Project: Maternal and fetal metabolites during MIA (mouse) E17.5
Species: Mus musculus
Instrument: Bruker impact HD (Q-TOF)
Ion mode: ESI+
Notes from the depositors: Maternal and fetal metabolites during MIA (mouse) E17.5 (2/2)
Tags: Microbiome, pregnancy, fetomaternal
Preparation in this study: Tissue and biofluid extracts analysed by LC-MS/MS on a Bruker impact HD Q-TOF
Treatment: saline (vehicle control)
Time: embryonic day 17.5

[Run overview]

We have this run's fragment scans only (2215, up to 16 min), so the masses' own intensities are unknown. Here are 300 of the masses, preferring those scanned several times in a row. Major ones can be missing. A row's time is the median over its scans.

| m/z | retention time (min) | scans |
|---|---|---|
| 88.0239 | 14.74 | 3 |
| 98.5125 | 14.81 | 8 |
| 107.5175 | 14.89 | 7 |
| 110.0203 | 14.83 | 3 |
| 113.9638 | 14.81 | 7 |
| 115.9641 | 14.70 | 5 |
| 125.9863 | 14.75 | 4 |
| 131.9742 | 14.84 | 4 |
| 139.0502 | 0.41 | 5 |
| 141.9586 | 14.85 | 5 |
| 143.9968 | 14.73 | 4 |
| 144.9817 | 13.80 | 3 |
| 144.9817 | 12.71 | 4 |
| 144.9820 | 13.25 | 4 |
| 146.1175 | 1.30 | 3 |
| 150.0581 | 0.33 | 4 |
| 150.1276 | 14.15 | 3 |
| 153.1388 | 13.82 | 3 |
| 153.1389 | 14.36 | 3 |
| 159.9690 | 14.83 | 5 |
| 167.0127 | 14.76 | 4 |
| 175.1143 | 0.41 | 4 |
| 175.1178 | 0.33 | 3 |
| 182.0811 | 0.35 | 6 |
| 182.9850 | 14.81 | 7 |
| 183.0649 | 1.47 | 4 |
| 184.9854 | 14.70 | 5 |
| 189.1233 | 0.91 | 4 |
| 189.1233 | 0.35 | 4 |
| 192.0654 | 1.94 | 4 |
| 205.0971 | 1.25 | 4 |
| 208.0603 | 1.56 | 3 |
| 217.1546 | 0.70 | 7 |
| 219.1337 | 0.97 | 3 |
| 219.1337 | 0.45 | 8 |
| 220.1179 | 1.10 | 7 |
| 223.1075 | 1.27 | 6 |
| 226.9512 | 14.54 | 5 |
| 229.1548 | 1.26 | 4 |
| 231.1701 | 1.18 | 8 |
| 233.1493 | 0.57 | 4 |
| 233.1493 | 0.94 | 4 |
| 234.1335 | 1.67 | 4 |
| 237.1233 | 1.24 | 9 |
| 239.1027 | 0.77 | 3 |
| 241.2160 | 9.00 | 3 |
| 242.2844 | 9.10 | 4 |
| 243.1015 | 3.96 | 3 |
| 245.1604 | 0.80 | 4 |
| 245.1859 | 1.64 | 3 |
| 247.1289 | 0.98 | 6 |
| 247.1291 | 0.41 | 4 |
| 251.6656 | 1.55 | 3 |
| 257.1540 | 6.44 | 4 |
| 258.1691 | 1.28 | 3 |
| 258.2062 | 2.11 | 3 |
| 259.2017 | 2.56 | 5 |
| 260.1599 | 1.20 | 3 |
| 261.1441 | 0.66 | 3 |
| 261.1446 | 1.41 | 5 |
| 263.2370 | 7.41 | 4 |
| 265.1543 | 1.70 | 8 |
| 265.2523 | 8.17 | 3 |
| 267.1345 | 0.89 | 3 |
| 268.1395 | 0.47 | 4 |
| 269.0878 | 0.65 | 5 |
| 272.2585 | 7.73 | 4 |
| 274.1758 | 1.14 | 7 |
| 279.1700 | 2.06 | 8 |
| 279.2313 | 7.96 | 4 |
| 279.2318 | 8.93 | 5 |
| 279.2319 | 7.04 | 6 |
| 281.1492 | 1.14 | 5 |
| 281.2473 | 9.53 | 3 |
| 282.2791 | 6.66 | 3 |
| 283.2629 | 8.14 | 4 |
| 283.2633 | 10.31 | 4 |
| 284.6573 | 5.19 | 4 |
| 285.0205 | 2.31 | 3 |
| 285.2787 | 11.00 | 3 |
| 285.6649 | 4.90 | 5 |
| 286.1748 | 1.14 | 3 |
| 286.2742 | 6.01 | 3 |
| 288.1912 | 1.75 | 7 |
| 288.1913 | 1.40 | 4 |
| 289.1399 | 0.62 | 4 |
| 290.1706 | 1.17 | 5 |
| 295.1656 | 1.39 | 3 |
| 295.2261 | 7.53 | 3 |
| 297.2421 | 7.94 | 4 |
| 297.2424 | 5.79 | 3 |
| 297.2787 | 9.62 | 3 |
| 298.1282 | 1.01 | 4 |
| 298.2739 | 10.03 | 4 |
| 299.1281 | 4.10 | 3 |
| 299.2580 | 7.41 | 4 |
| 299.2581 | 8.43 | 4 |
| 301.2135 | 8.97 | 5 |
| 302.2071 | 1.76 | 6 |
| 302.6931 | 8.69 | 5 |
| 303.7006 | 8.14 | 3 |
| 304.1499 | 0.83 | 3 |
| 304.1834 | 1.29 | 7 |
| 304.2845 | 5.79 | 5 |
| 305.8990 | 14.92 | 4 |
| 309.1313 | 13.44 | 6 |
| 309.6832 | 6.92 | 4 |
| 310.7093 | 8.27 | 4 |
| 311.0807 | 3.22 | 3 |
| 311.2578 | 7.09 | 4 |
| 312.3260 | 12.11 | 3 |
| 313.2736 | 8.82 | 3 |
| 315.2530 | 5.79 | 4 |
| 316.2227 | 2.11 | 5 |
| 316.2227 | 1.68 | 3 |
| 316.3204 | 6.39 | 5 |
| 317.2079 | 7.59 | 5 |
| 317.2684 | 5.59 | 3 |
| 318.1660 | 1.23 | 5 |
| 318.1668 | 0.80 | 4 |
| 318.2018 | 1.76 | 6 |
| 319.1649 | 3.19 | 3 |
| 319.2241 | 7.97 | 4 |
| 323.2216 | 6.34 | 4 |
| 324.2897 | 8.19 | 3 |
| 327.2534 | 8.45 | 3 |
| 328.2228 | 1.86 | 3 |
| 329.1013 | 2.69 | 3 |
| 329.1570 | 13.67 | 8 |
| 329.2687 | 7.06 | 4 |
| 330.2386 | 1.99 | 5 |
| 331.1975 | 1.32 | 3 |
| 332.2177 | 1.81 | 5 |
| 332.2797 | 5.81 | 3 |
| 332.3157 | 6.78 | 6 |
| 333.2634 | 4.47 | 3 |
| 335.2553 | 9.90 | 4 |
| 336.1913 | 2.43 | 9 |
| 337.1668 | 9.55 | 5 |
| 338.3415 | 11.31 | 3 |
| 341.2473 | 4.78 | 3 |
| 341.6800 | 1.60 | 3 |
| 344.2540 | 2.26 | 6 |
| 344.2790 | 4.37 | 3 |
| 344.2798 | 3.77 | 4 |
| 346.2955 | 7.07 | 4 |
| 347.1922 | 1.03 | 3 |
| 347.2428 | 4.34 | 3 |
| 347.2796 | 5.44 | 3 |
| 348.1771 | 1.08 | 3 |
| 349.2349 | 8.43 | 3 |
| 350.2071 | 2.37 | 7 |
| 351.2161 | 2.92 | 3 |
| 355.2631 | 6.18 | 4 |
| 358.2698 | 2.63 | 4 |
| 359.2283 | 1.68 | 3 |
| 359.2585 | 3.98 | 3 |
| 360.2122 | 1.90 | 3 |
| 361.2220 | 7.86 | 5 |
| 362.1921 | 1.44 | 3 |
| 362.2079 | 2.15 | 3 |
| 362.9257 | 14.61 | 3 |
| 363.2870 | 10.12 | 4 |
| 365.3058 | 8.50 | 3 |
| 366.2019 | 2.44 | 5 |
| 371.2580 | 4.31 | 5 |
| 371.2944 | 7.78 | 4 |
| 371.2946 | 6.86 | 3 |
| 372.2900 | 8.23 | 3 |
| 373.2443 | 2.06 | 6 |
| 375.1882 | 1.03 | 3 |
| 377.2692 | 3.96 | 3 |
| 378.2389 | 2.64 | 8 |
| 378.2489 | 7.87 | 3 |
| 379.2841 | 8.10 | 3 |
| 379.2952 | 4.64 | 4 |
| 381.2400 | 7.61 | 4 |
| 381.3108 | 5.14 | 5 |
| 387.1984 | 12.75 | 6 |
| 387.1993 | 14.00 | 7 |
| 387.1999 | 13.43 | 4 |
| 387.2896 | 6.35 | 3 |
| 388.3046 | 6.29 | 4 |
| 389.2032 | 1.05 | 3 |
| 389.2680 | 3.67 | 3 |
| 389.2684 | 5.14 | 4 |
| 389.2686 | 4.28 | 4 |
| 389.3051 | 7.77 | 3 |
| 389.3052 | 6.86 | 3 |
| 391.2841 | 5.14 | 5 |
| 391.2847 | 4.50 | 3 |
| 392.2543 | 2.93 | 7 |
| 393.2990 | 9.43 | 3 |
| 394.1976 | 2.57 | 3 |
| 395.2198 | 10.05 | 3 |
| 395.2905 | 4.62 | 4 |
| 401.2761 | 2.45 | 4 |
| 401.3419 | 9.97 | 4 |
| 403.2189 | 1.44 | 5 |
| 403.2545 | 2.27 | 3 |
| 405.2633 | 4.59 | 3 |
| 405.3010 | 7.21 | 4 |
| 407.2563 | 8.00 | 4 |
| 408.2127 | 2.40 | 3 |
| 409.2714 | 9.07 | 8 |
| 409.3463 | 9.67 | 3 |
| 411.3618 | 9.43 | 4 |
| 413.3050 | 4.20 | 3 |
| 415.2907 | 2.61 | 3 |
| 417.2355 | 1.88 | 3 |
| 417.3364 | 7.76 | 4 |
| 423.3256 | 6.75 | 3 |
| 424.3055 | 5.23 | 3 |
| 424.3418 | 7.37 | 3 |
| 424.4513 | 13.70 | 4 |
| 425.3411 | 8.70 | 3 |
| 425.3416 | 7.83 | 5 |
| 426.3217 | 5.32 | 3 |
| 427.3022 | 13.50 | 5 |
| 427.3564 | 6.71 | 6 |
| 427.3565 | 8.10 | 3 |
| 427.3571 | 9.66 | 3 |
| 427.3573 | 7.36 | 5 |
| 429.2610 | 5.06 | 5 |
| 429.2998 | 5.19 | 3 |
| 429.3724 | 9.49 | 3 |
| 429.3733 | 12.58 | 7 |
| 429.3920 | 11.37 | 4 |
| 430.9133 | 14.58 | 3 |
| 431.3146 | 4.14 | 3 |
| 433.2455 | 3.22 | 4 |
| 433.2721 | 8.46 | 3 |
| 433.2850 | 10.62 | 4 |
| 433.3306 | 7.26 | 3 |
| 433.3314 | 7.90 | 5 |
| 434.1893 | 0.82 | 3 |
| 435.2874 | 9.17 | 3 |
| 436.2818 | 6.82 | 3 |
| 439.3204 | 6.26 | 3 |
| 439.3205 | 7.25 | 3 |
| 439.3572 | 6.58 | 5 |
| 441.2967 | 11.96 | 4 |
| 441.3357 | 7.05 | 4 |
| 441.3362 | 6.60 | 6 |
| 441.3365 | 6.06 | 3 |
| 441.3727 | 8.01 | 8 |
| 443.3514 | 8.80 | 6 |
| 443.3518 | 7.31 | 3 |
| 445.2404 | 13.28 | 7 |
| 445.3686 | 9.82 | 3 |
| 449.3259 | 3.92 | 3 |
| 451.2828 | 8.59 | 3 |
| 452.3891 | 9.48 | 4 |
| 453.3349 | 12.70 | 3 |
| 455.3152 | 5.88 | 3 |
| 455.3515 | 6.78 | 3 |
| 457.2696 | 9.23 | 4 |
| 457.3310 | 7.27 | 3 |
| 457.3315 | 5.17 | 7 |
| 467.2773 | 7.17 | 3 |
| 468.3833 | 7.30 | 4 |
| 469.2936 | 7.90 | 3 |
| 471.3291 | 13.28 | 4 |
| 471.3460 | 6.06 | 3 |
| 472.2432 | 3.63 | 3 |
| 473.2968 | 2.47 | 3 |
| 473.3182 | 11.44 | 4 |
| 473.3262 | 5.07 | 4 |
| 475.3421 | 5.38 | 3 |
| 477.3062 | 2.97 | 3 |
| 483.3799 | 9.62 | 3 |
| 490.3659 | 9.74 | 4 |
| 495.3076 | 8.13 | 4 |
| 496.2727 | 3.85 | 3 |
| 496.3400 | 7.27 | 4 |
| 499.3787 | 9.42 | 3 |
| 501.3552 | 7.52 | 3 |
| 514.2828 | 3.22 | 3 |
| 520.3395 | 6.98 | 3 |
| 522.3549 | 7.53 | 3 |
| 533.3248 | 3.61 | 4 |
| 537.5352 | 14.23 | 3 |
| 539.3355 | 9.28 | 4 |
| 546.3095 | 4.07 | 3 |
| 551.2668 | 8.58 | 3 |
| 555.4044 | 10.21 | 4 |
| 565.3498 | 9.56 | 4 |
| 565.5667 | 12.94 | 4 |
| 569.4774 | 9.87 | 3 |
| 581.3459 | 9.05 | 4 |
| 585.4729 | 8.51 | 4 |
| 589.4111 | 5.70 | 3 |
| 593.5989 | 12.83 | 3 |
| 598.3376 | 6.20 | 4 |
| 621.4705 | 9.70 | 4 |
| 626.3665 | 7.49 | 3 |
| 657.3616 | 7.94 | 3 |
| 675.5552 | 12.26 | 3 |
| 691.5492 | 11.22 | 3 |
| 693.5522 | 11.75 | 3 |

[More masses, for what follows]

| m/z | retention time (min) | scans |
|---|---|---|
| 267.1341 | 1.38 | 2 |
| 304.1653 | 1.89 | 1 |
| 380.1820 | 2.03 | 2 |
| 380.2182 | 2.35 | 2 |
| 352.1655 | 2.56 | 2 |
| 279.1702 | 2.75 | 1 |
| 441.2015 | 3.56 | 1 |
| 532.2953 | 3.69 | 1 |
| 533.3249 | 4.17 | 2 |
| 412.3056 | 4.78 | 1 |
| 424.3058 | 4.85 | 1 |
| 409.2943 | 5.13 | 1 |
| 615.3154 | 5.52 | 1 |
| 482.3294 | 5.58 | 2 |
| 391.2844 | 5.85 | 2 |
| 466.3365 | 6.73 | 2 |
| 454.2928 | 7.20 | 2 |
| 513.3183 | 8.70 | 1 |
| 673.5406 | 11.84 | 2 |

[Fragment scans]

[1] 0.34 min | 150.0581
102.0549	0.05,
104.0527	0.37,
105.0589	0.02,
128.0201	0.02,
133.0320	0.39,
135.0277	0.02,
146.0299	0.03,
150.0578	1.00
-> C5H11NO2S, seen as [M+H]+; assigned to Methionine, CSCCC(N)C(=O)O. Estimated probability 0.91.
Assigned peaks: 102.0549 C4H8NO2+ loss of CH4S; 104.0527 C4H10NS+ loss of CH2O2; 133.0320 C5H9O2S+ loss of NH3; 150.0578 C5H12NO2S+ (precursor)
Chance of each structure for C5H11NO2S [M+H]+: Methionine, CSCCC(N)C(=O)O 0.91; not listed 0.09

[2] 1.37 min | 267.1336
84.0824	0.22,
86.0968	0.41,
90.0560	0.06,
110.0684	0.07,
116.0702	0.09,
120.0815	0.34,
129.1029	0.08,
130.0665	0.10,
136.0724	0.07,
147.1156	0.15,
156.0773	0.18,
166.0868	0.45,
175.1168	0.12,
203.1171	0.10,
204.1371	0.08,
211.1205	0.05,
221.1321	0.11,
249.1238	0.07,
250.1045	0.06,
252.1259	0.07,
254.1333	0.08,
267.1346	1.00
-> [M+H]+ of C13H18N2O4; a weak lead is H-Thr-Phe-OH, CC(O)C(N)C(=O)NC(Cc1ccccc1)C(=O)O or something close to it. Estimated probability 0.58.
Assigned peaks: 86.0968 C5H12N+; 116.0702 C5H10NO2+; 120.0815 C8H10N+; 129.1029 C6H13N2O+; 166.0868 C9H12NO2+; 203.1171 C12H15N2O+ loss of CH2O2 + H2O; 211.1205 C11H17NO3+•; 249.1238 C13H17N2O3+ loss of H2O; 267.1346 C13H19N2O4+ (precursor)
Chance of each structure for C13H18N2O4 [M+H]+: H-Thr-Phe-OH, CC(O)C(N)C(=O)NC(Cc1ccccc1)C(=O)O 0.33; not listed 0.67

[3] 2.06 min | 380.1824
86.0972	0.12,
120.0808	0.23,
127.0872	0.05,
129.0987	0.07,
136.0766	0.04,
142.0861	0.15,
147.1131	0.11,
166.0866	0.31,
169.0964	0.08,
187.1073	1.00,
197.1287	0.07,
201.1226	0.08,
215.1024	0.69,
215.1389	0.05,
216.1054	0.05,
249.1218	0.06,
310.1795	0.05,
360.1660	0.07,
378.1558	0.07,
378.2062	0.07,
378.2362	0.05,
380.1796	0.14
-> [M+H]+ of C18H25N3O6; a weak lead is Asp-Val-Phe, CC(C)C(NC(=O)C(N)CC(=O)O)C(=O)NC(Cc1ccccc1)C(=O)O or something close to it. Estimated probability 0.67.
Assigned peaks: 86.0972 C5H12N+; 120.0808 C8H10N+; 127.0872 C6H11N2O+; 142.0861 C7H12NO2+; 147.1131 C6H15N2O2+; 166.0866 C9H12NO2+; 169.0964 C8H13N2O2+; 187.1073 C8H15N2O3+; 197.1287 C10H17N2O2+; 201.1226 C9H17N2O3+; 215.1024 C9H15N2O4+; 215.1389 C10H19N2O3+; 380.1796 C18H26N3O6+ (precursor)

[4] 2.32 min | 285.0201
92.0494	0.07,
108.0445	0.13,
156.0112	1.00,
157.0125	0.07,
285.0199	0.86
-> [M+H]+, C10H9ClN4O2S, Nc1ccc(S(=O)(=O)Nc2ccc(Cl)nn2)cc1, Sulfachloropyridazine [level 2] Ambiguous: Sulfaclozine (Nc1ccc(S(=O)(=O)Nc2cncc(Cl)n2)cc1) fits too.
Assigned peaks: 92.0494 C6H6N+; 108.0445 C6H6NO+; 156.0112 C6H6NO2S+; 285.0199 C10H10ClN4O2S+ (precursor)

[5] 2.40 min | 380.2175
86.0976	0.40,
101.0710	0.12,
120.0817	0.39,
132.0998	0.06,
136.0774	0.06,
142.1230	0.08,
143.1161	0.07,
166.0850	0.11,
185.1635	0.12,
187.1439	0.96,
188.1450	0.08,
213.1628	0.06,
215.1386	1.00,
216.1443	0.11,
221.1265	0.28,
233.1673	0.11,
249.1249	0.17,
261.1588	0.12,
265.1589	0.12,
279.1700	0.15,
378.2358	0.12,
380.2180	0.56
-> [M+H]+ of C19H29N3O5; a weak lead is Thr-Leu-Phe, CC(C)CC(NC(=O)C(N)C(C)O)C(=O)NC(Cc1ccccc1)C(=O)O or something close to it. Estimated probability 0.52.
Assigned peaks: 101.0710 C4H9N2O+; 142.1230 C8H16NO+; 187.1439 C9H19N2O2+; 213.1628 C16H21+; 215.1386 C10H19N2O3+; 249.1249 C16H15N3+•; 261.1588 C15H21N2O2+; 279.1700 C15H23N2O3+; 380.2180 C19H30N3O5+ (precursor)
Chance of each structure for C19H29N3O5 [M+H]+: Thr-Leu-Phe, CC(C)CC(NC(=O)C(N)C(C)O)C(=O)NC(Cc1ccccc1)C(=O)O 0.16; Thr-Ile-Phe, CCC(C)C(NC(=O)C(N)C(C)O)C(=O)NC(Cc1ccccc1)C(=O)O 0.08; not listed 0.76

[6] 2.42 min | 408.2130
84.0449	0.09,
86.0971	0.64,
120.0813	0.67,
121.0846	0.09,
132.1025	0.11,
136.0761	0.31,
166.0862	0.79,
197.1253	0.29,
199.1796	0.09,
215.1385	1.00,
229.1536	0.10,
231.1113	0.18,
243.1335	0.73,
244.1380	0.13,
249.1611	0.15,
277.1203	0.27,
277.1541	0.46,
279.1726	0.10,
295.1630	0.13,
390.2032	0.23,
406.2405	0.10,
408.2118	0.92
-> [M+H]+ of C20H29N3O6; a weak lead is Glu-Leu-Phe, CC(C)CC(NC(=O)C(N)CCC(=O)O)C(=O)NC(Cc1ccccc1)C(=O)O or something close to it. Estimated probability 0.52.
Assigned peaks: 84.0449 C4H6NO+; 86.0971 C5H12N+; 120.0813 C8H10N+; 132.1025 C6H14NO2+; 136.0761 C8H10NO+; 166.0862 C9H12NO2+; 199.1796 C11H23N2O+; 215.1385 C10H19N2O3+; 229.1536 C11H21N2O3+; 243.1335 C11H19N2O4+; 277.1203 C17H15N3O+•; 277.1541 C15H21N2O3+; 390.2032 C20H28N3O5+ loss of H2O; 408.2118 C20H30N3O6+ (precursor)
Chance of each structure for C20H29N3O6 [M+H]+: Glu-Leu-Phe, CC(C)CC(NC(=O)C(N)CCC(=O)O)C(=O)NC(Cc1ccccc1)C(=O)O 0.27; not listed 0.73

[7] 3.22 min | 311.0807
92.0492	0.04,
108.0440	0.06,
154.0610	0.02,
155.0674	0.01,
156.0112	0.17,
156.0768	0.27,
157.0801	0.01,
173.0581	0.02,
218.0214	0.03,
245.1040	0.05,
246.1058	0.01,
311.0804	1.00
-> [M+H]+, C12H14N4O4S, COc1cc(NS(=O)(=O)c2ccc(N)cc2)nc(OC)n1, Sulfadimethoxine [level 2] Could also be Sulfadoxine (COc1ncnc(NS(=O)(=O)c2ccc(N)cc2)c1OC).
Assigned peaks: 92.0492 C6H6N+; 108.0440 C6H6NO+; 154.0610 C6H8N3O2+; 156.0112 C6H6NO2S+; 156.0768 C6H10N3O2+; 245.1040 C12H13N4O2+ loss of H2O2S; 311.0804 C12H15N4O4S+ (precursor)

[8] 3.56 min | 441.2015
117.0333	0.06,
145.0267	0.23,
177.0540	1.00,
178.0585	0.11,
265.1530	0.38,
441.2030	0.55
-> C24H28N2O6, seen as [M+H]+; assigned to Diferuloyl putrescine, COc1cc(C=CC(=O)NCCCCNC(=O)C=Cc2ccc(O)c(OC)c2)ccc1O. Estimated probability 0.91.
Assigned peaks: 117.0333 C8H5O+; 177.0540 C10H9O3+ feruloyl acylium; 441.2030 C24H29N2O6+ (precursor)
Chance of each structure for C24H28N2O6 [M+H]+: Diferuloyl putrescine, COc1cc(C=CC(=O)NCCCCNC(=O)C=Cc2ccc(O)c(OC)c2)ccc1O 0.91; not listed 0.09

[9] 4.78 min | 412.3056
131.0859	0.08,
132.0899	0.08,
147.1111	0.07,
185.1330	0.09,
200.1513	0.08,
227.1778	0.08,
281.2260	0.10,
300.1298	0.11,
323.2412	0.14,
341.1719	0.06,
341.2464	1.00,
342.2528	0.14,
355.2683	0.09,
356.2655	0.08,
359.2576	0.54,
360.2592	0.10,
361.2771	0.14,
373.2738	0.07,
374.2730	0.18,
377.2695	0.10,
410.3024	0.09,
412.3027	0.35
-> [M+NH4]+ of C23H38O5; a weak lead is Norcholic acid, CC(CC(=O)O)C1CCC2C3C(O)CC4CC(O)CCC4(C)C3CC(O)C12C or something close to it. Estimated probability 0.58.
Assigned peaks: 131.0859 C10H11+; 185.1330 C14H17+; 281.2260 C21H29+; 341.2464 C23H33O2+; 359.2576 C23H35O3+ loss of 2 H2O + NH3; 377.2695 C23H37O4+ loss of H2O + NH3; 412.3027 C23H42NO5+ (precursor)
Chance of each structure for C23H38O5 [M+NH4]+: Norcholic acid, CC(CC(=O)O)C1CCC2C3C(O)CC4CC(O)CCC4(C)C3CC(O)C12C 0.22; CC(CCC(=O)O)C1CCC2C3C(O)CC4CC(O)CCC4C3CC(O)C12C 0.07; CC12CCC(O)CC1CC(O)C1C2CC(O)C2(C)C(CCCC(=O)O)CCC12 0.07; Noravicholic acid, CC(CC(=O)O)C1C(O)CC2C3C(O)CC4CC(O)CCC4(C)C3CCC21C 0.04; CC(CCC(=O)O)C1CCC2C1C(O)CC1C2C(O)CC2CC(O)CCC21C 0.04; not listed 0.56

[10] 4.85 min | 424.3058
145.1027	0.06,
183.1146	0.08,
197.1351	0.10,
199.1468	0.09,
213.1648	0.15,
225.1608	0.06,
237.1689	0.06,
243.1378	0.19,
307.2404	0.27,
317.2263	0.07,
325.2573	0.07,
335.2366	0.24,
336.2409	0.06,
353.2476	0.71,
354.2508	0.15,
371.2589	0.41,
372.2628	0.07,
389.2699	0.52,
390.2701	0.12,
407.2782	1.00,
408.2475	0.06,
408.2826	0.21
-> Likely 3-alpha-7-beta-12-keto, CC(CCC(=O)O)C1CCC2C3C(O)CC4CC(O)CCC4(C)C3CC(=O)C12C (C24H38O5, [M+NH4]+). Estimated probability 0.78. Likely class: Steroids and steroid derivatives.
Assigned peaks: 237.1689 C11H25O5+; 335.2366 C24H31O+; 353.2476 C24H33O2+; 371.2589 C24H35O3+ loss of 2 H2O + NH3; 389.2699 C24H37O4+ loss of H2O + NH3; 407.2782 C24H39O5+ loss of NH3
Chance of each structure for C24H38O5 [M+NH4]+: 3-alpha-7-beta-12-keto, CC(CCC(=O)O)C1CCC2C3C(O)CC4CC(O)CCC4(C)C3CC(=O)C12C 0.78; not listed 0.22

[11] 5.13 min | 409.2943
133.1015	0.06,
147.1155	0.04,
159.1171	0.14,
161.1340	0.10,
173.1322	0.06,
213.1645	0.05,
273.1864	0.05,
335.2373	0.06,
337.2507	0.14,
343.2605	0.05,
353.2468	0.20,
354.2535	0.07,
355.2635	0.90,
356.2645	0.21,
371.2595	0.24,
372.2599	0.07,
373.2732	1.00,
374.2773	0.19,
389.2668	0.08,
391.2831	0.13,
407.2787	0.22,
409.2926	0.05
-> [M+H]+ of C24H40O5; probably Muricholic acid, CC(CCC(=O)O)C1CCC2C3C(O)C(O)C4CC(O)CCC4(C)C3CCC12C or a near isomer. Estimated probability 0.81.
Assigned peaks: 133.1015 C10H13+; 159.1171 C12H15+; 173.1322 C13H17+; 213.1645 C16H21+; 355.2635 C24H35O2+ loss of 3 H2O; 373.2732 C24H37O3+ loss of 2 H2O; 391.2831 C24H39O4+ loss of H2O; 409.2926 C24H41O5+ (precursor)
Chance of each structure for C24H40O5 [M+H]+: Muricholic acid, CC(CCC(=O)O)C1CCC2C3C(O)C(O)C4CC(O)CCC4(C)C3CCC12C 0.16; 3alpha,11beta,12beta-Trihydroxy-5beta-cholan-24-oic Acid, CC(CCC(=O)O)C1CCC2C3CCC4CC(O)CCC4(C)C3C(O)C(O)C12C 0.04; 3beta,5alpha,6beta-Trihydroxycholan-24-oic Acid, CC(CCC(=O)O)C1CCC2C3CC(O)C4(O)CC(O)CCC4(C)C3CCC12C 0.03; not listed 0.77

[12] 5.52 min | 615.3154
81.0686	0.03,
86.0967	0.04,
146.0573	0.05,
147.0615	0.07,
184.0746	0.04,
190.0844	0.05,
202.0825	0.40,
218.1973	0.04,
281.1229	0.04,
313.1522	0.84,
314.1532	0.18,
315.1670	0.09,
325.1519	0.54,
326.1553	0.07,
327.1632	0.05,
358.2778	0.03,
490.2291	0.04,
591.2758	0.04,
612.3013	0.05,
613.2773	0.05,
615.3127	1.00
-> [M+Na]+ of C33H44N4O6; best candidate, uncertain: Urobilinogen, CCC1=C(C)C(Cc2[nH]c(Cc3[nH]c(CC4NC(=O)C(C)=C4CC)c(C)c3CCC(=O)O)c(CCC(=O)O)c2C)NC1=O. Estimated probability 0.70.
Assigned peaks: 86.0967 C5H12N+; 146.0573 C7H9NNaO+; 190.0844 C9H13NNaO2+; 202.0825 C7H12N3O4+; 313.1522 C16H22N2NaO3+; 325.1519 C17H22N2NaO3+; 327.1632 C12H24N4NaO5+; 490.2291 C26H33N3NaO5+; 615.3127 C33H44N4NaO6+ (precursor)
Chance of each structure for C33H44N4O6 [M+Na]+: Urobilinogen, CCC1=C(C)C(Cc2[nH]c(Cc3[nH]c(CC4NC(=O)C(C)=C4CC)c(C)c3CCC(=O)O)c(CCC(=O)O)c2C)NC1=O 0.70; CCC1=C(C)C(Cc2[nH]c(Cc3[nH]c(CC4NC(=O)C(CC)=C4C)c(C)c3CCC(=O)O)c(CCC(=O)O)c2C)NC1=O 0.08; not listed 0.22

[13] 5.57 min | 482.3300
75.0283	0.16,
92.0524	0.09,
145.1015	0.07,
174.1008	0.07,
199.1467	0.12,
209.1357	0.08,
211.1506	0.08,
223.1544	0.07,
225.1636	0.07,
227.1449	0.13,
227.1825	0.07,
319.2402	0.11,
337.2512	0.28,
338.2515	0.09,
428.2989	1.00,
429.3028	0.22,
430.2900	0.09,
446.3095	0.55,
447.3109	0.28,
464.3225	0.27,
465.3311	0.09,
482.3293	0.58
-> [M+H]+ of C27H47NO4S; a weak lead is CSCCNC(=O)CCC(C)C1CCC2C3C(O)CC4CC(O)CCC4(C)C3CC(O)C12C or something close to it. Estimated probability 0.52.
Assigned peaks: 92.0524 C3H10NS+; 145.1015 C11H13+; 209.1357 C13H21S+; 211.1506 C13H23S+; 225.1636 C17H21+; 227.1825 C14H27S+; 337.2512 C24H33O+; 338.2515 C20H36NOS+; 428.2989 C27H42NOS+ loss of 3 H2O; 446.3095 C27H44NO2S+ loss of 2 H2O; 482.3293 C27H48NO4S+ (precursor)
Chance of each structure for C27H47NO4S [M+H]+: CSCCNC(=O)CCC(C)C1CCC2C3C(O)CC4CC(O)CCC4(C)C3CC(O)C12C 0.41; CSCCNC(=O)CCC(C)C1CCC2C3C(O)C(O)C4CC(O)CCC4(C)C3CCC12C 0.12; not listed 0.47

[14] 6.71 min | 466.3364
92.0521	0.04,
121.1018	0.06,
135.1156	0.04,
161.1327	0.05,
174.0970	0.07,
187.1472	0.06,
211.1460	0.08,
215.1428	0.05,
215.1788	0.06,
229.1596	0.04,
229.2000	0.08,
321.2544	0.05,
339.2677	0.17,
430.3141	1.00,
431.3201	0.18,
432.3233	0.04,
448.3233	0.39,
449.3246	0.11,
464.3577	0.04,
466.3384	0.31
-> [M+H]+ of C27H47NO3S; a weak lead is CSCCNC(=O)CCC(C)C1CCC2C3CCC4CC(O)CCC4(C)C3CC(O)C12C or something close to it. Estimated probability 0.52.
Assigned peaks: 92.0521 C3H10NS+; 121.1018 C9H13+; 161.1327 C12H17+; 187.1472 C14H19+; 215.1428 C15H19O+; 215.1788 C16H23+; 339.2677 C24H35O+; 430.3141 C27H44NOS+ loss of 2 H2O; 448.3233 C27H46NO2S+ loss of H2O; 466.3384 C27H48NO3S+ (precursor)
Chance of each structure for C27H47NO3S [M+H]+: CSCCNC(=O)CCC(C)C1CCC2C3CCC4CC(O)CCC4(C)C3CC(O)C12C 0.41; CSCCNC(=O)CCC(C)C1CCC2C3C(O)CC4CC(O)CCC4(C)C3CCC12C 0.21; not listed 0.38

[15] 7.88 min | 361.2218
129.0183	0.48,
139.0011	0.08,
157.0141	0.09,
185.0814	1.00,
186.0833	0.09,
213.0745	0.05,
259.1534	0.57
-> Level 2: Tributyl citrate | C18H32O7 | [M+H]+ | C(CCC)OC(=O)CC(O)(CC(=O)OCCCC)C(=O)OCCCC.
Assigned peaks: 129.0183 C5H5O4+; 185.0814 C9H13O4+; 259.1534 C13H23O5+

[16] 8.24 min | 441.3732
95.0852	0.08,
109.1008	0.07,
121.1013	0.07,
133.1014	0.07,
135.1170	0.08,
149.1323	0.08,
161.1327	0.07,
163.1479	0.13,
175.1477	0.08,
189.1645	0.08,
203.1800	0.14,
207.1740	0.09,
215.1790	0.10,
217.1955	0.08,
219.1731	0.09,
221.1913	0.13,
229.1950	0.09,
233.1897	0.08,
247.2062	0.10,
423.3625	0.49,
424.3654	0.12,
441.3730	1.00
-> Formula C30H48O2, ion [M+H]+. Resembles Soyaspongenol C (CC1(C)C=CC2(C)CCC3(C)C(=CCC4C5(C)CCC(O)C(C)(CO)C5CCC43C)C2C1) but not peak for peak; possibly an isomer.
Assigned peaks: 95.0852 C7H11+; 109.1008 C8H13+; 121.1013 C9H13+; 133.1014 C10H13+; 135.1170 C10H15+; 149.1323 C11H17+; 161.1327 C12H17+; 163.1479 C12H19+; 175.1477 C13H19+; 189.1645 C14H21+; 203.1800 C15H23+; 215.1790 C16H23+; 217.1955 C16H25+; 229.1950 C17H25+; 233.1897 C16H25O+; 247.2062 C17H27O+; 423.3625 C30H47O+ loss of H2O; 441.3730 C30H49O2+ (precursor)

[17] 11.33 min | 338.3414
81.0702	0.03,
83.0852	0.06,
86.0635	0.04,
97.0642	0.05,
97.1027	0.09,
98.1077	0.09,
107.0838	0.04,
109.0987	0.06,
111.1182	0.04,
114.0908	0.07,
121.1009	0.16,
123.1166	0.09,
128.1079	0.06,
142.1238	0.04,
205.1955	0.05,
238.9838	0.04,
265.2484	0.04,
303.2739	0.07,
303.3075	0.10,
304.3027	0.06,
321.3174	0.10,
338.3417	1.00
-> Probably FA 22:1 amide, C22H43NO, as [M+H]+.

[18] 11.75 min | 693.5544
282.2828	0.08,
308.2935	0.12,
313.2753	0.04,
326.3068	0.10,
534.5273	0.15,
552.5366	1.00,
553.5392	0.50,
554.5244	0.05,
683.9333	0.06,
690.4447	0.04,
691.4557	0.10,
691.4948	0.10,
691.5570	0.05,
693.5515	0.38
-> A weak lead: PE-Cer 35:0;O3, C37H77N2O7P, [M+H]+. A better scan would help confirm this. Estimated probability 0.91.
Assigned peaks: 308.2935 C20H38NO+; 552.5366 C35H70NO3+; 693.5515 C37H78N2O7P+ (precursor)

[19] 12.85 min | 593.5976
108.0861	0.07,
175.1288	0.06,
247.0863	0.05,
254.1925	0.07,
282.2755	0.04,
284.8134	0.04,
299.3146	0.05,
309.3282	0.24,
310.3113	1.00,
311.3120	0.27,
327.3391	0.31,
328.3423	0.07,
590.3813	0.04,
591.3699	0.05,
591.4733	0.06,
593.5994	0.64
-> [M+H]+ of C38H76N2O2; a weak lead is CCCCCCCCCCCCCCCCCC(=O)NCCNC(=O)CCCCCCCCCCCCCCCCC or something close to it. A better scan would help confirm this. Estimated probability 0.69.
Assigned peaks: 310.3113 C20H40NO+; 593.5994 C38H77N2O2+ (precursor)

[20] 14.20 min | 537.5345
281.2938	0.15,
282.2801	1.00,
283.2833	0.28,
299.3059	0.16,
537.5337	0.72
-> [M+H]+ of C34H68N2O2; a weak lead is N-[2-(hexadecanoylamino)ethyl]hexadecanamide, CCCCCCCCCCCCCCCC(=O)NCCNC(=O)CCCCCCCCCCCCCCC or something close to it. A better scan would help confirm this. Estimated probability 0.67.
Assigned peaks: 281.2938 C18H37N2+; 282.2801 C18H36NO+; 299.3059 C18H39N2O+; 537.5337 C34H69N2O2+ (precursor)

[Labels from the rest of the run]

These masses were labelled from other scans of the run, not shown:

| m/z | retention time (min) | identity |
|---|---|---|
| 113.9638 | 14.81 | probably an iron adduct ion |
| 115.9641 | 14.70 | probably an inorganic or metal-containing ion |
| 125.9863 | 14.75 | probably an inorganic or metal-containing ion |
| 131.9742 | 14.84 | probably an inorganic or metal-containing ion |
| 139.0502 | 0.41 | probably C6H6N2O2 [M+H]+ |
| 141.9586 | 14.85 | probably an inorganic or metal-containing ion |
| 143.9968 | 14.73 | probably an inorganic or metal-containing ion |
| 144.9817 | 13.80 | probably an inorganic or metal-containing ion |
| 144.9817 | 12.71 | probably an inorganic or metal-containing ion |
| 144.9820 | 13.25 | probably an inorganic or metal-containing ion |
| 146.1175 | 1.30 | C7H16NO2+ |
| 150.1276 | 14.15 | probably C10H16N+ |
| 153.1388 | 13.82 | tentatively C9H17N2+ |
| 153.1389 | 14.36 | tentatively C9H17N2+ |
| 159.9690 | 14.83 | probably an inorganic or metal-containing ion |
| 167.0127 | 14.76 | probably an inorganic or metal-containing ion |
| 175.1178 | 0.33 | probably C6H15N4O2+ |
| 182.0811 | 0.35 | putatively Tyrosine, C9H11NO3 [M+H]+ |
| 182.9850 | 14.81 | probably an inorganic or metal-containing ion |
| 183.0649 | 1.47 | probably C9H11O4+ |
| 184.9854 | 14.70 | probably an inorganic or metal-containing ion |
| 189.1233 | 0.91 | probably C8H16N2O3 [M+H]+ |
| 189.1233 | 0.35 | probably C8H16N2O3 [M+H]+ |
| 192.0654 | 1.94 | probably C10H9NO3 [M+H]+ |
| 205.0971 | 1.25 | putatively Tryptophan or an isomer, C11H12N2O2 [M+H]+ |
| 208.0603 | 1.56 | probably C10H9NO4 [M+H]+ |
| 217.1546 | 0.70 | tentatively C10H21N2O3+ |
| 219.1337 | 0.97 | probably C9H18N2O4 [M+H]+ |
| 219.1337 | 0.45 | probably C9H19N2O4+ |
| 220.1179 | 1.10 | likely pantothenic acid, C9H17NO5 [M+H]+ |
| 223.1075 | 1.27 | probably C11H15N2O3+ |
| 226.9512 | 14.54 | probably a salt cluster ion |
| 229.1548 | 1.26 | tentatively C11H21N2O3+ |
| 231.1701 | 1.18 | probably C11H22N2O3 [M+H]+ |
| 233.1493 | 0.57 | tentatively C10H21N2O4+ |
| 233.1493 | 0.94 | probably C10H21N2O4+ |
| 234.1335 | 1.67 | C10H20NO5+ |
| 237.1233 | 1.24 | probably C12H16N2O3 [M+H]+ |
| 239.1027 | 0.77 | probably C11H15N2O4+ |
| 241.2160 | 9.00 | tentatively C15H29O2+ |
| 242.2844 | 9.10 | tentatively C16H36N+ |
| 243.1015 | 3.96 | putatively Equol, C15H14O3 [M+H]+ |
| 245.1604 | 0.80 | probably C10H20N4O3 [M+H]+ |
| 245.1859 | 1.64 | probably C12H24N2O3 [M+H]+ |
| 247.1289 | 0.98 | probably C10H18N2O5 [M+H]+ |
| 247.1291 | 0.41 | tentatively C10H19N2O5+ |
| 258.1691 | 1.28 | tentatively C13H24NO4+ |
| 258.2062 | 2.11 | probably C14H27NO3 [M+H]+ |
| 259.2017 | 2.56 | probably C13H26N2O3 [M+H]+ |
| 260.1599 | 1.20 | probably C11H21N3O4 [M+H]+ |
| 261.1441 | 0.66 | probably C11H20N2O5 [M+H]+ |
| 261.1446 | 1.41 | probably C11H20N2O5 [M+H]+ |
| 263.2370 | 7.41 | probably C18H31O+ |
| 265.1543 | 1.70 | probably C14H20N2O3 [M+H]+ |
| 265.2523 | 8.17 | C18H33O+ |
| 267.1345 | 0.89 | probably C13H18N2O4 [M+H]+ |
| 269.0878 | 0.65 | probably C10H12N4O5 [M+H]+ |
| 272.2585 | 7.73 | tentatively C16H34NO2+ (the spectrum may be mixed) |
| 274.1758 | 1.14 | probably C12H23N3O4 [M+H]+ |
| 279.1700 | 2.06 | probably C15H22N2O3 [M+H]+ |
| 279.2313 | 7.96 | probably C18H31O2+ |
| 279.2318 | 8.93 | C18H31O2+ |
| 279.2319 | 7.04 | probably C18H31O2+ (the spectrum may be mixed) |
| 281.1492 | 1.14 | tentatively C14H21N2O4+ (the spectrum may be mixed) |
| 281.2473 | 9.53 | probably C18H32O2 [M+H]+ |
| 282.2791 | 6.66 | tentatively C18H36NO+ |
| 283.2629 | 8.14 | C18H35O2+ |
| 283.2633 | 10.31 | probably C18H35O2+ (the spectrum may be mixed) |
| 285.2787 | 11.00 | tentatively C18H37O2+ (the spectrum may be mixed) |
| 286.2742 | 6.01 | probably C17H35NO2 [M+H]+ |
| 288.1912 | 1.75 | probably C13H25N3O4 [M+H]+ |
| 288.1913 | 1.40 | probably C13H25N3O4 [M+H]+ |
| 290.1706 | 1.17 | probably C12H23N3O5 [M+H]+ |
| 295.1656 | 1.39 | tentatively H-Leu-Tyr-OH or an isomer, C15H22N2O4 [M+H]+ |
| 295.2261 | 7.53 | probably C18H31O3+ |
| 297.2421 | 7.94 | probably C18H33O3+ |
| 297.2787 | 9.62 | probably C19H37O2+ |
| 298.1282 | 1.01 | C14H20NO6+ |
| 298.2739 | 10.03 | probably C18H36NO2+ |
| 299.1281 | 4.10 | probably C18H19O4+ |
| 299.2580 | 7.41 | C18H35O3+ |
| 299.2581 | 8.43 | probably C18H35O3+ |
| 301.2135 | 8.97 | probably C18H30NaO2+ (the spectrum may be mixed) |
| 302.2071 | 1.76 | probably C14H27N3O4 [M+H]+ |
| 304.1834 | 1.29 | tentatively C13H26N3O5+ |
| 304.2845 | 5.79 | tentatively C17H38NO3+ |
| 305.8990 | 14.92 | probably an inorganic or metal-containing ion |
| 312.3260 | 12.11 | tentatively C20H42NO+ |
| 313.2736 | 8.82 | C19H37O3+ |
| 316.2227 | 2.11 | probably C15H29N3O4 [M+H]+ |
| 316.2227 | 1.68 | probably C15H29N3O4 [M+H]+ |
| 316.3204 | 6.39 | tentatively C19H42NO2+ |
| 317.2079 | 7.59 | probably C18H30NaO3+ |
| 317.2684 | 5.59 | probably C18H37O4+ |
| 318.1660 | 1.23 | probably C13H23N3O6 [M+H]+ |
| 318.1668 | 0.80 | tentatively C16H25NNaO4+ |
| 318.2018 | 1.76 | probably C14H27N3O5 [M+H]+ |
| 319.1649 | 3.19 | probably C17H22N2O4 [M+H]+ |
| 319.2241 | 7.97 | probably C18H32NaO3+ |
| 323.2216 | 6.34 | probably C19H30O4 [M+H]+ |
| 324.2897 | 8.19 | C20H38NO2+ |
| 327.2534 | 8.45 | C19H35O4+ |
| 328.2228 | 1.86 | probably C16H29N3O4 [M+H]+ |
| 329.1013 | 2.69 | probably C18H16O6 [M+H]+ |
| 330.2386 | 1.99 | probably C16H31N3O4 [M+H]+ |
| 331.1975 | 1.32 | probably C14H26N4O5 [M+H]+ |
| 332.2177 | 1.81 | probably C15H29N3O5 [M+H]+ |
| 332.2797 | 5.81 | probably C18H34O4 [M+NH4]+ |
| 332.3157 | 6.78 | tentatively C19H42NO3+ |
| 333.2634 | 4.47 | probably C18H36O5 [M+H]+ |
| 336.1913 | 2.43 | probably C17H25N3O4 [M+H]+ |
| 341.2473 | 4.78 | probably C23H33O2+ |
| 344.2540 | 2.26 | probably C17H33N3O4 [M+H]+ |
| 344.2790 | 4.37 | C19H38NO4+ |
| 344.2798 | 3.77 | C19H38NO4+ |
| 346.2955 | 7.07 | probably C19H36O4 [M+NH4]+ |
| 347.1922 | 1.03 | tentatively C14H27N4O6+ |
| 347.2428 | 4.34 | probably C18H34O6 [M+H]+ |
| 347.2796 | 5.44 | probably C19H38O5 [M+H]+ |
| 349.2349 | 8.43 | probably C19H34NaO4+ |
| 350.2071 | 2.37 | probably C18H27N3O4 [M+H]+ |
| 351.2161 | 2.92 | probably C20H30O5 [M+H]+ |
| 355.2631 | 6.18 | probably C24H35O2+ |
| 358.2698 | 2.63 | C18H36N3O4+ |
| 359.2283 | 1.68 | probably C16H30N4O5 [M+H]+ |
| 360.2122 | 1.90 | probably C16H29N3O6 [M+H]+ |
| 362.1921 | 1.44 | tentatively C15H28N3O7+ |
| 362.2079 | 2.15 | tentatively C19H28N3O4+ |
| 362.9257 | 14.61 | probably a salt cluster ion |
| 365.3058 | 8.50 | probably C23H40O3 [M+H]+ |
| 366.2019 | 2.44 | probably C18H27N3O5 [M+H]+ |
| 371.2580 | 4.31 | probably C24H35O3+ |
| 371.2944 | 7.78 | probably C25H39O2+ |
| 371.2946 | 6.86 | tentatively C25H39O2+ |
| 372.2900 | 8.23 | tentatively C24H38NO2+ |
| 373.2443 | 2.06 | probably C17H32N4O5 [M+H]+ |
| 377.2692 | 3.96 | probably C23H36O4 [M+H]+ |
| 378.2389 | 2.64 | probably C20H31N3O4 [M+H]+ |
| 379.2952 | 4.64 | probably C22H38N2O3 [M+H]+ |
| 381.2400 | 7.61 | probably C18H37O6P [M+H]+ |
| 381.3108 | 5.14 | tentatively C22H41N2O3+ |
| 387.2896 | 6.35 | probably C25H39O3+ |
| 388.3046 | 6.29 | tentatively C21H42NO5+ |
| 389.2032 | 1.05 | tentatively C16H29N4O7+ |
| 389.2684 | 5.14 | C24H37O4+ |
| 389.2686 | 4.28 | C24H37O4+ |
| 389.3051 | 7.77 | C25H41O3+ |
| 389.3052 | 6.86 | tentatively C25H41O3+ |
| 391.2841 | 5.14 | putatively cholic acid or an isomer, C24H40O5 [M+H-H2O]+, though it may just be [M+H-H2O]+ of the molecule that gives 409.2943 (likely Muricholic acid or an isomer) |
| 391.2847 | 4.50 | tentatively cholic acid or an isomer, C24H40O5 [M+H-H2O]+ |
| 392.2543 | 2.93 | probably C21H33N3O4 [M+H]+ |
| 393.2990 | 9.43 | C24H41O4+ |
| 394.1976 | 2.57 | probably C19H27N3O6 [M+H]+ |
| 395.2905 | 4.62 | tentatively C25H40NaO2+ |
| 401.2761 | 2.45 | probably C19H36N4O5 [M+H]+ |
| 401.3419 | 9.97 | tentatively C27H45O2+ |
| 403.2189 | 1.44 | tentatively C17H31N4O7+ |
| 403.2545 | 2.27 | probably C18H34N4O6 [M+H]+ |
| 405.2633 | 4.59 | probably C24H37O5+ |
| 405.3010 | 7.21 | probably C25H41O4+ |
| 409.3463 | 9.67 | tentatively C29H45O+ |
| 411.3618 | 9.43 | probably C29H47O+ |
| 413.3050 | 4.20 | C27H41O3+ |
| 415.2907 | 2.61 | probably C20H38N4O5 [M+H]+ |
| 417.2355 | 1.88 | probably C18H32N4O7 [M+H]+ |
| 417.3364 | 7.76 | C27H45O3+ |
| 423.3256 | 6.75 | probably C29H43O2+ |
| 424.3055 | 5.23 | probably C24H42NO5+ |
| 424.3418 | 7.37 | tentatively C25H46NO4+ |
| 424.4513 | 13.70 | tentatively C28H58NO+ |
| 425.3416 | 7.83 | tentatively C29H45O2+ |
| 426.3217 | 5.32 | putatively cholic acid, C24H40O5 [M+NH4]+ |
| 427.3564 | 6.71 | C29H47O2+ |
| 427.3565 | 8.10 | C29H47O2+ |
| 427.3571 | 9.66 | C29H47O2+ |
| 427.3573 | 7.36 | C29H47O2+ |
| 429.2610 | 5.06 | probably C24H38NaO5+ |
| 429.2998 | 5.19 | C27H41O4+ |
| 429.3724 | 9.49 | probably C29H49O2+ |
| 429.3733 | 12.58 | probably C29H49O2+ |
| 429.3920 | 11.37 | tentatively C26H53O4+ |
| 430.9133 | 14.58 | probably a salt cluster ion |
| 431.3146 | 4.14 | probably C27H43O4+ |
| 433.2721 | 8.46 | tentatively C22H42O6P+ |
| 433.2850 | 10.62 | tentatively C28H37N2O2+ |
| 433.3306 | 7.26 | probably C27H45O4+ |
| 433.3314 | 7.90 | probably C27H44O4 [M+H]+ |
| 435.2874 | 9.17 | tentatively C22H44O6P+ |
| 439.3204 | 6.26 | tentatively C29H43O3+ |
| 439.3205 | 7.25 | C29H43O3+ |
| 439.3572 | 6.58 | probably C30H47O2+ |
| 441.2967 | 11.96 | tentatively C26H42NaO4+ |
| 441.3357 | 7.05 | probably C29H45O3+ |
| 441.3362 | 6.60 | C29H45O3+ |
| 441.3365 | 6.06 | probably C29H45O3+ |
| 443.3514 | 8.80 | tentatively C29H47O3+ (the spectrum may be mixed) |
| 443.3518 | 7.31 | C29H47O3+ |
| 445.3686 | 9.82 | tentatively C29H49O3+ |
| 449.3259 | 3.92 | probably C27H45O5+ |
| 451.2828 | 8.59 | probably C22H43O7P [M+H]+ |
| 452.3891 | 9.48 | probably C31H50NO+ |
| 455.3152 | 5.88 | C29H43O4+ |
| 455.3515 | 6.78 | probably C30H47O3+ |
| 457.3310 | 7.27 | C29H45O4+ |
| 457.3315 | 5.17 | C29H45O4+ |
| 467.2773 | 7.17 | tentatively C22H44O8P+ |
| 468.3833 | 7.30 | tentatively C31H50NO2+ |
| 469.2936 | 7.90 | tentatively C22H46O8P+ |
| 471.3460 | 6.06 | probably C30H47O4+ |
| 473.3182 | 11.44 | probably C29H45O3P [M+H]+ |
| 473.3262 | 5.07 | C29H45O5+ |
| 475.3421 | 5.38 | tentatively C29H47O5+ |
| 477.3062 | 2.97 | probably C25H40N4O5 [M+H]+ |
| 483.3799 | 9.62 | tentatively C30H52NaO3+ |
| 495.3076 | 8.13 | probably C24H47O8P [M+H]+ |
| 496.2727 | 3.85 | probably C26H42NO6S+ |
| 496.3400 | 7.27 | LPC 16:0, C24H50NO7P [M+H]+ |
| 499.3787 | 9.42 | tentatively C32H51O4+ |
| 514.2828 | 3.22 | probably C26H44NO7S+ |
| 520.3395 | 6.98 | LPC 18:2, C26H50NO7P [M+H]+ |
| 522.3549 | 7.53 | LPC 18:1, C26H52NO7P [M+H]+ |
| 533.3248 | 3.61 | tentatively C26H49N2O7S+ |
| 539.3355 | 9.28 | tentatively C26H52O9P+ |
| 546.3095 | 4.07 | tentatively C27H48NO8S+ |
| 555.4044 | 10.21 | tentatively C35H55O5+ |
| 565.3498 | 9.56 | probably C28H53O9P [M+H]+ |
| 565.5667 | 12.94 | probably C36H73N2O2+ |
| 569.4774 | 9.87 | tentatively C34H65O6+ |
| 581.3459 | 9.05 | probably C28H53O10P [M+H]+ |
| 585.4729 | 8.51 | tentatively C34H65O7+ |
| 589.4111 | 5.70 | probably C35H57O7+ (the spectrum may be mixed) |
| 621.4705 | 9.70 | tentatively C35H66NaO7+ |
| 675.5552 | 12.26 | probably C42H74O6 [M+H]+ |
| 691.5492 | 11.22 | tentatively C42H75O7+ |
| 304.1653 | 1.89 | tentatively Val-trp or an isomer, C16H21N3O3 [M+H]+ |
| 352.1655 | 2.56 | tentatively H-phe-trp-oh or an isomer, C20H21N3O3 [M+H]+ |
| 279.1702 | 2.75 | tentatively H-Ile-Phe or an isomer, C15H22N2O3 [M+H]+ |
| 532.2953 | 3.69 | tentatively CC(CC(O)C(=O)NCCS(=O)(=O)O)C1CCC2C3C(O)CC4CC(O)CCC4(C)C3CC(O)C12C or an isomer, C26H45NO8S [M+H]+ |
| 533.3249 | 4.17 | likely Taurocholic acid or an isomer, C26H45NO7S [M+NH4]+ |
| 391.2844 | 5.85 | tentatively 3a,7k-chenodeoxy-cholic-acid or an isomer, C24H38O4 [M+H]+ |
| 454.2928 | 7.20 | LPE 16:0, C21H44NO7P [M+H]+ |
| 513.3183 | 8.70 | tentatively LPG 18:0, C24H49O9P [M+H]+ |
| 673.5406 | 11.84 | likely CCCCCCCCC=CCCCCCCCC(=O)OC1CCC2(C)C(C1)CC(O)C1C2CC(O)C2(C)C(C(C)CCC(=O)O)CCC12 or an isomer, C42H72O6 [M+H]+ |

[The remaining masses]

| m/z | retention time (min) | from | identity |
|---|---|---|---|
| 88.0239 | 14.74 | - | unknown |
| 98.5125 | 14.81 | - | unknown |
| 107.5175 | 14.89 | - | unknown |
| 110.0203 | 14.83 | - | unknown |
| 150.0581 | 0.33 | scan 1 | Methionine, C5H11NO2S [M+H]+ |
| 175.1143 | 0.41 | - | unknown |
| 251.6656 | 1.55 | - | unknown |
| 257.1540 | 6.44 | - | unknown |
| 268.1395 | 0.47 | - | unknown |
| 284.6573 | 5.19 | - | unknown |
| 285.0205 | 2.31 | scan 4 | putatively Sulfachloropyridazine or an isomer, C10H9ClN4O2S [M+H]+, often an added standard |
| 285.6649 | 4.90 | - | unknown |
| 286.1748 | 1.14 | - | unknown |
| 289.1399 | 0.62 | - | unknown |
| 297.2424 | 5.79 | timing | probably [M+H-H2O]+ of the molecule that gives 332.2797 (C18H34O4) |
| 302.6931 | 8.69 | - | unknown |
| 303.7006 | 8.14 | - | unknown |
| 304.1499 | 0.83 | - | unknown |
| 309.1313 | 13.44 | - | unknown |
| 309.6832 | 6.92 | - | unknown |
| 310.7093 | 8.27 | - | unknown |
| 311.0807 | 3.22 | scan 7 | putatively Sulfadimethoxine or an isomer, C12H14N4O4S [M+H]+, often an added standard |
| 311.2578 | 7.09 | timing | probably [M+H-H2O]+ of the molecule that gives 346.2955 (C19H36O4) |
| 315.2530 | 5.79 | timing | probably [M+H]+ of the molecule that gives 332.2797 (C18H34O4) |
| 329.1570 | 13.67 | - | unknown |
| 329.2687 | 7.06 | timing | probably [M+H]+ of the molecule that gives 346.2955 (C19H36O4) |
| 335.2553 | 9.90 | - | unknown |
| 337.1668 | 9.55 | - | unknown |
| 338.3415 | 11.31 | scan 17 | likely FA 22:1 amide, C22H43NO [M+H]+, usually a lab contaminant |
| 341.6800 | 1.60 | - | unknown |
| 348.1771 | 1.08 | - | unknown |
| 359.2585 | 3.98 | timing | probably [M+H-H2O]+ of the molecule that gives 377.2692 (C23H36O4) |
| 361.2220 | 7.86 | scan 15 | putatively Tributyl citrate, C18H32O7 [M+H]+, usually a lab contaminant |
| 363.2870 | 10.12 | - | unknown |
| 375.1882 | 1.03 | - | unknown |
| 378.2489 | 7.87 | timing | probably [M+NH4]+ of the molecule that gives 361.2220 (putatively Tributyl citrate), usually a lab contaminant |
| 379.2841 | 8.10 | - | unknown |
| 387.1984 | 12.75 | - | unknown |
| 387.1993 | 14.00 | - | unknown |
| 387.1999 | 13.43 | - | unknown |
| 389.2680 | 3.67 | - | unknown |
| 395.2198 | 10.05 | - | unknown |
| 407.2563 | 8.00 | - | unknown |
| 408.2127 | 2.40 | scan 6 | tentatively Glu-Leu-Phe or an isomer, C20H29N3O6 [M+H]+ |
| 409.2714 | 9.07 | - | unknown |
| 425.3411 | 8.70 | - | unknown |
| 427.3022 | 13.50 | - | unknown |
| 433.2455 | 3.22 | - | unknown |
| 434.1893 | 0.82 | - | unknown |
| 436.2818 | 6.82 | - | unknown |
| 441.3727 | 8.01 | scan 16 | tentatively Soyaspongenol C or an isomer, C30H48O2 [M+H]+ |
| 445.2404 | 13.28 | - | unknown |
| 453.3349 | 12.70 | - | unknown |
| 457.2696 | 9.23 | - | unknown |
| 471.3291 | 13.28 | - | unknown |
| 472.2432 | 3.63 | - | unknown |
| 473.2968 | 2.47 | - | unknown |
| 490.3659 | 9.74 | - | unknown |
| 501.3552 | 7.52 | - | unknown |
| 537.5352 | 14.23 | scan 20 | tentatively N-[2-(hexadecanoylamino)ethyl]hexadecanamide or an isomer, C34H68N2O2 [M+H]+, usually a lab contaminant |
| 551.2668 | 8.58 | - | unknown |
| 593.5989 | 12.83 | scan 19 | tentatively CCCCCCCCCCCCCCCCCC(=O)NCCNC(=O)CCCCCCCCCCCCCCCCC or an isomer, C38H76N2O2 [M+H]+, usually a lab contaminant |
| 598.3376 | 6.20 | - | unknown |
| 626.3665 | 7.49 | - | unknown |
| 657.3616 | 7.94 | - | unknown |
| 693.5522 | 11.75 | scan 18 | tentatively PE-Cer 35:0;O3, C37H77N2O7P [M+H]+ |
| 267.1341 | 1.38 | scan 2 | tentatively H-Thr-Phe-OH or an isomer, C13H18N2O4 [M+H]+ |
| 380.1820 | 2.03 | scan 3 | tentatively Asp-Val-Phe or an isomer, C18H25N3O6 [M+H]+ |
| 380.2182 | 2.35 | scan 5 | tentatively Thr-Leu-Phe or an isomer, C19H29N3O5 [M+H]+ |
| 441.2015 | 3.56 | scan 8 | Diferuloyl putrescine, C24H28N2O6 [M+H]+ |
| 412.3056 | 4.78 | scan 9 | tentatively Norcholic acid or an isomer, C23H38O5 [M+NH4]+ |
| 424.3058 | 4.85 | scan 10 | likely 3-alpha-7-beta-12-keto, C24H38O5 [M+NH4]+ |
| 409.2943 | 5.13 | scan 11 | likely Muricholic acid or an isomer, C24H40O5 [M+H]+ |
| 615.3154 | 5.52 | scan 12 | tentatively Urobilinogen, C33H44N4O6 [M+Na]+ |
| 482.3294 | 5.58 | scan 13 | tentatively CSCCNC(=O)CCC(C)C1CCC2C3C(O)CC4CC(O)CCC4(C)C3CC(O)C12C or an isomer, C27H47NO4S [M+H]+ |
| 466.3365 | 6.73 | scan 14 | tentatively CSCCNC(=O)CCC(C)C1CCC2C3CCC4CC(O)CCC4(C)C3CC(O)C12C or an isomer, C27H47NO3S [M+H]+ |

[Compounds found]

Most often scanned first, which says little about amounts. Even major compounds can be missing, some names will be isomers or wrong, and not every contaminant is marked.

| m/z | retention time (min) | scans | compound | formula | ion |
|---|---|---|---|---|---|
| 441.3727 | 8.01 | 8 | tentatively Soyaspongenol C or an isomer | C30H48O2 | [M+H]+ |
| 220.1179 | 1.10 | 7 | likely pantothenic acid | C9H17NO5 | [M+H]+ |
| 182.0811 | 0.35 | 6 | putatively Tyrosine | C9H11NO3 | [M+H]+ |
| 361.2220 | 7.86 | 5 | putatively Tributyl citrate, usually a lab contaminant | C18H32O7 | [M+H]+ |
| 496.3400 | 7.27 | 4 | LPC 16:0 | C24H50NO7P | [M+H]+ |
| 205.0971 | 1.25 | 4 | putatively Tryptophan or an isomer | C11H12N2O2 | [M+H]+ |
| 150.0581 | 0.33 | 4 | Methionine | C5H11NO2S | [M+H]+ |
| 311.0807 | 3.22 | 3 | putatively Sulfadimethoxine or an isomer, often an added standard | C12H14N4O4S | [M+H]+ |
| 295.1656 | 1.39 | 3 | tentatively H-Leu-Tyr-OH or an isomer | C15H22N2O4 | [M+H]+ |
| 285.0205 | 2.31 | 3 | putatively Sulfachloropyridazine or an isomer, often an added standard | C10H9ClN4O2S | [M+H]+ |
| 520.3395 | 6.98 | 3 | LPC 18:2 | C26H50NO7P | [M+H]+ |
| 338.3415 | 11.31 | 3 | likely FA 22:1 amide, usually a lab contaminant | C22H43NO | [M+H]+ |
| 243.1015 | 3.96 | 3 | putatively Equol | C15H14O3 | [M+H]+ |
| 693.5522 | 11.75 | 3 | tentatively PE-Cer 35:0;O3 | C37H77N2O7P | [M+H]+ |
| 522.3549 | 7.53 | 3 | LPC 18:1 | C26H52NO7P | [M+H]+ |
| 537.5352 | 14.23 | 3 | tentatively N-[2-(hexadecanoylamino)ethyl]hexadecanamide or an isomer, usually a lab contaminant | C34H68N2O2 | [M+H]+ |
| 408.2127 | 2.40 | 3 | tentatively Glu-Leu-Phe or an isomer | C20H29N3O6 | [M+H]+ |
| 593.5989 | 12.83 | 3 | tentatively CCCCCCCCCCCCCCCCCC(=O)NCCNC(=O)CCCCCCCCCCCCCCCCC or an isomer, usually a lab contaminant | C38H76N2O2 | [M+H]+ |
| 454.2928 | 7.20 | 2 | LPE 16:0 | C21H44NO7P | [M+H]+ |
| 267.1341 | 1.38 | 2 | tentatively H-Thr-Phe-OH or an isomer | C13H18N2O4 | [M+H]+ |
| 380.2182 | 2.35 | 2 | tentatively Thr-Leu-Phe or an isomer | C19H29N3O5 | [M+H]+ |
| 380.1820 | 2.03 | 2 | tentatively Asp-Val-Phe or an isomer | C18H25N3O6 | [M+H]+ |
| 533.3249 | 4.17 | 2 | likely Taurocholic acid or an isomer | C26H45NO7S | [M+NH4]+ |
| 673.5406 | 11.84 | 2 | likely CCCCCCCCC=CCCCCCCCC(=O)OC1CCC2(C)C(C1)CC(O)C1C2CC(O)C2(C)C(C(C)CCC(=O)O)CCC12 or an isomer | C42H72O6 | [M+H]+ |
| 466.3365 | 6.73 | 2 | tentatively CSCCNC(=O)CCC(C)C1CCC2C3CCC4CC(O)CCC4(C)C3CC(O)C12C or an isomer | C27H47NO3S | [M+H]+ |
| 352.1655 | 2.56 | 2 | tentatively H-phe-trp-oh or an isomer | C20H21N3O3 | [M+H]+ |
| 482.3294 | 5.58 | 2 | tentatively CSCCNC(=O)CCC(C)C1CCC2C3C(O)CC4CC(O)CCC4(C)C3CC(O)C12C or an isomer | C27H47NO4S | [M+H]+ |
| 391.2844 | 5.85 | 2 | tentatively 3a,7k-chenodeoxy-cholic-acid or an isomer | C24H38O4 | [M+H]+ |
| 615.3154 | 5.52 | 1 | tentatively Urobilinogen | C33H44N4O6 | [M+Na]+ |
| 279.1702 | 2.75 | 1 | tentatively H-Ile-Phe or an isomer | C15H22N2O3 | [M+H]+ |
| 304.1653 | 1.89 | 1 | tentatively Val-trp or an isomer | C16H21N3O3 | [M+H]+ |
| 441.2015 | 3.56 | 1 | Diferuloyl putrescine | C24H28N2O6 | [M+H]+ |
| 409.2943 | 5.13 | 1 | likely Muricholic acid or an isomer | C24H40O5 | [M+H]+ |
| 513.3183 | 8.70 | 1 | tentatively LPG 18:0 | C24H49O9P | [M+H]+ |
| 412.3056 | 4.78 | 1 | tentatively Norcholic acid or an isomer | C23H38O5 | [M+NH4]+ |
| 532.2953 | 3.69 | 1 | tentatively CC(CC(O)C(=O)NCCS(=O)(=O)O)C1CCC2C3C(O)CC4CC(O)CCC4(C)C3CC(O)C12C or an isomer | C26H45NO8S | [M+H]+ |
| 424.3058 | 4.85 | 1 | likely 3-alpha-7-beta-12-keto | C24H38O5 | [M+NH4]+ |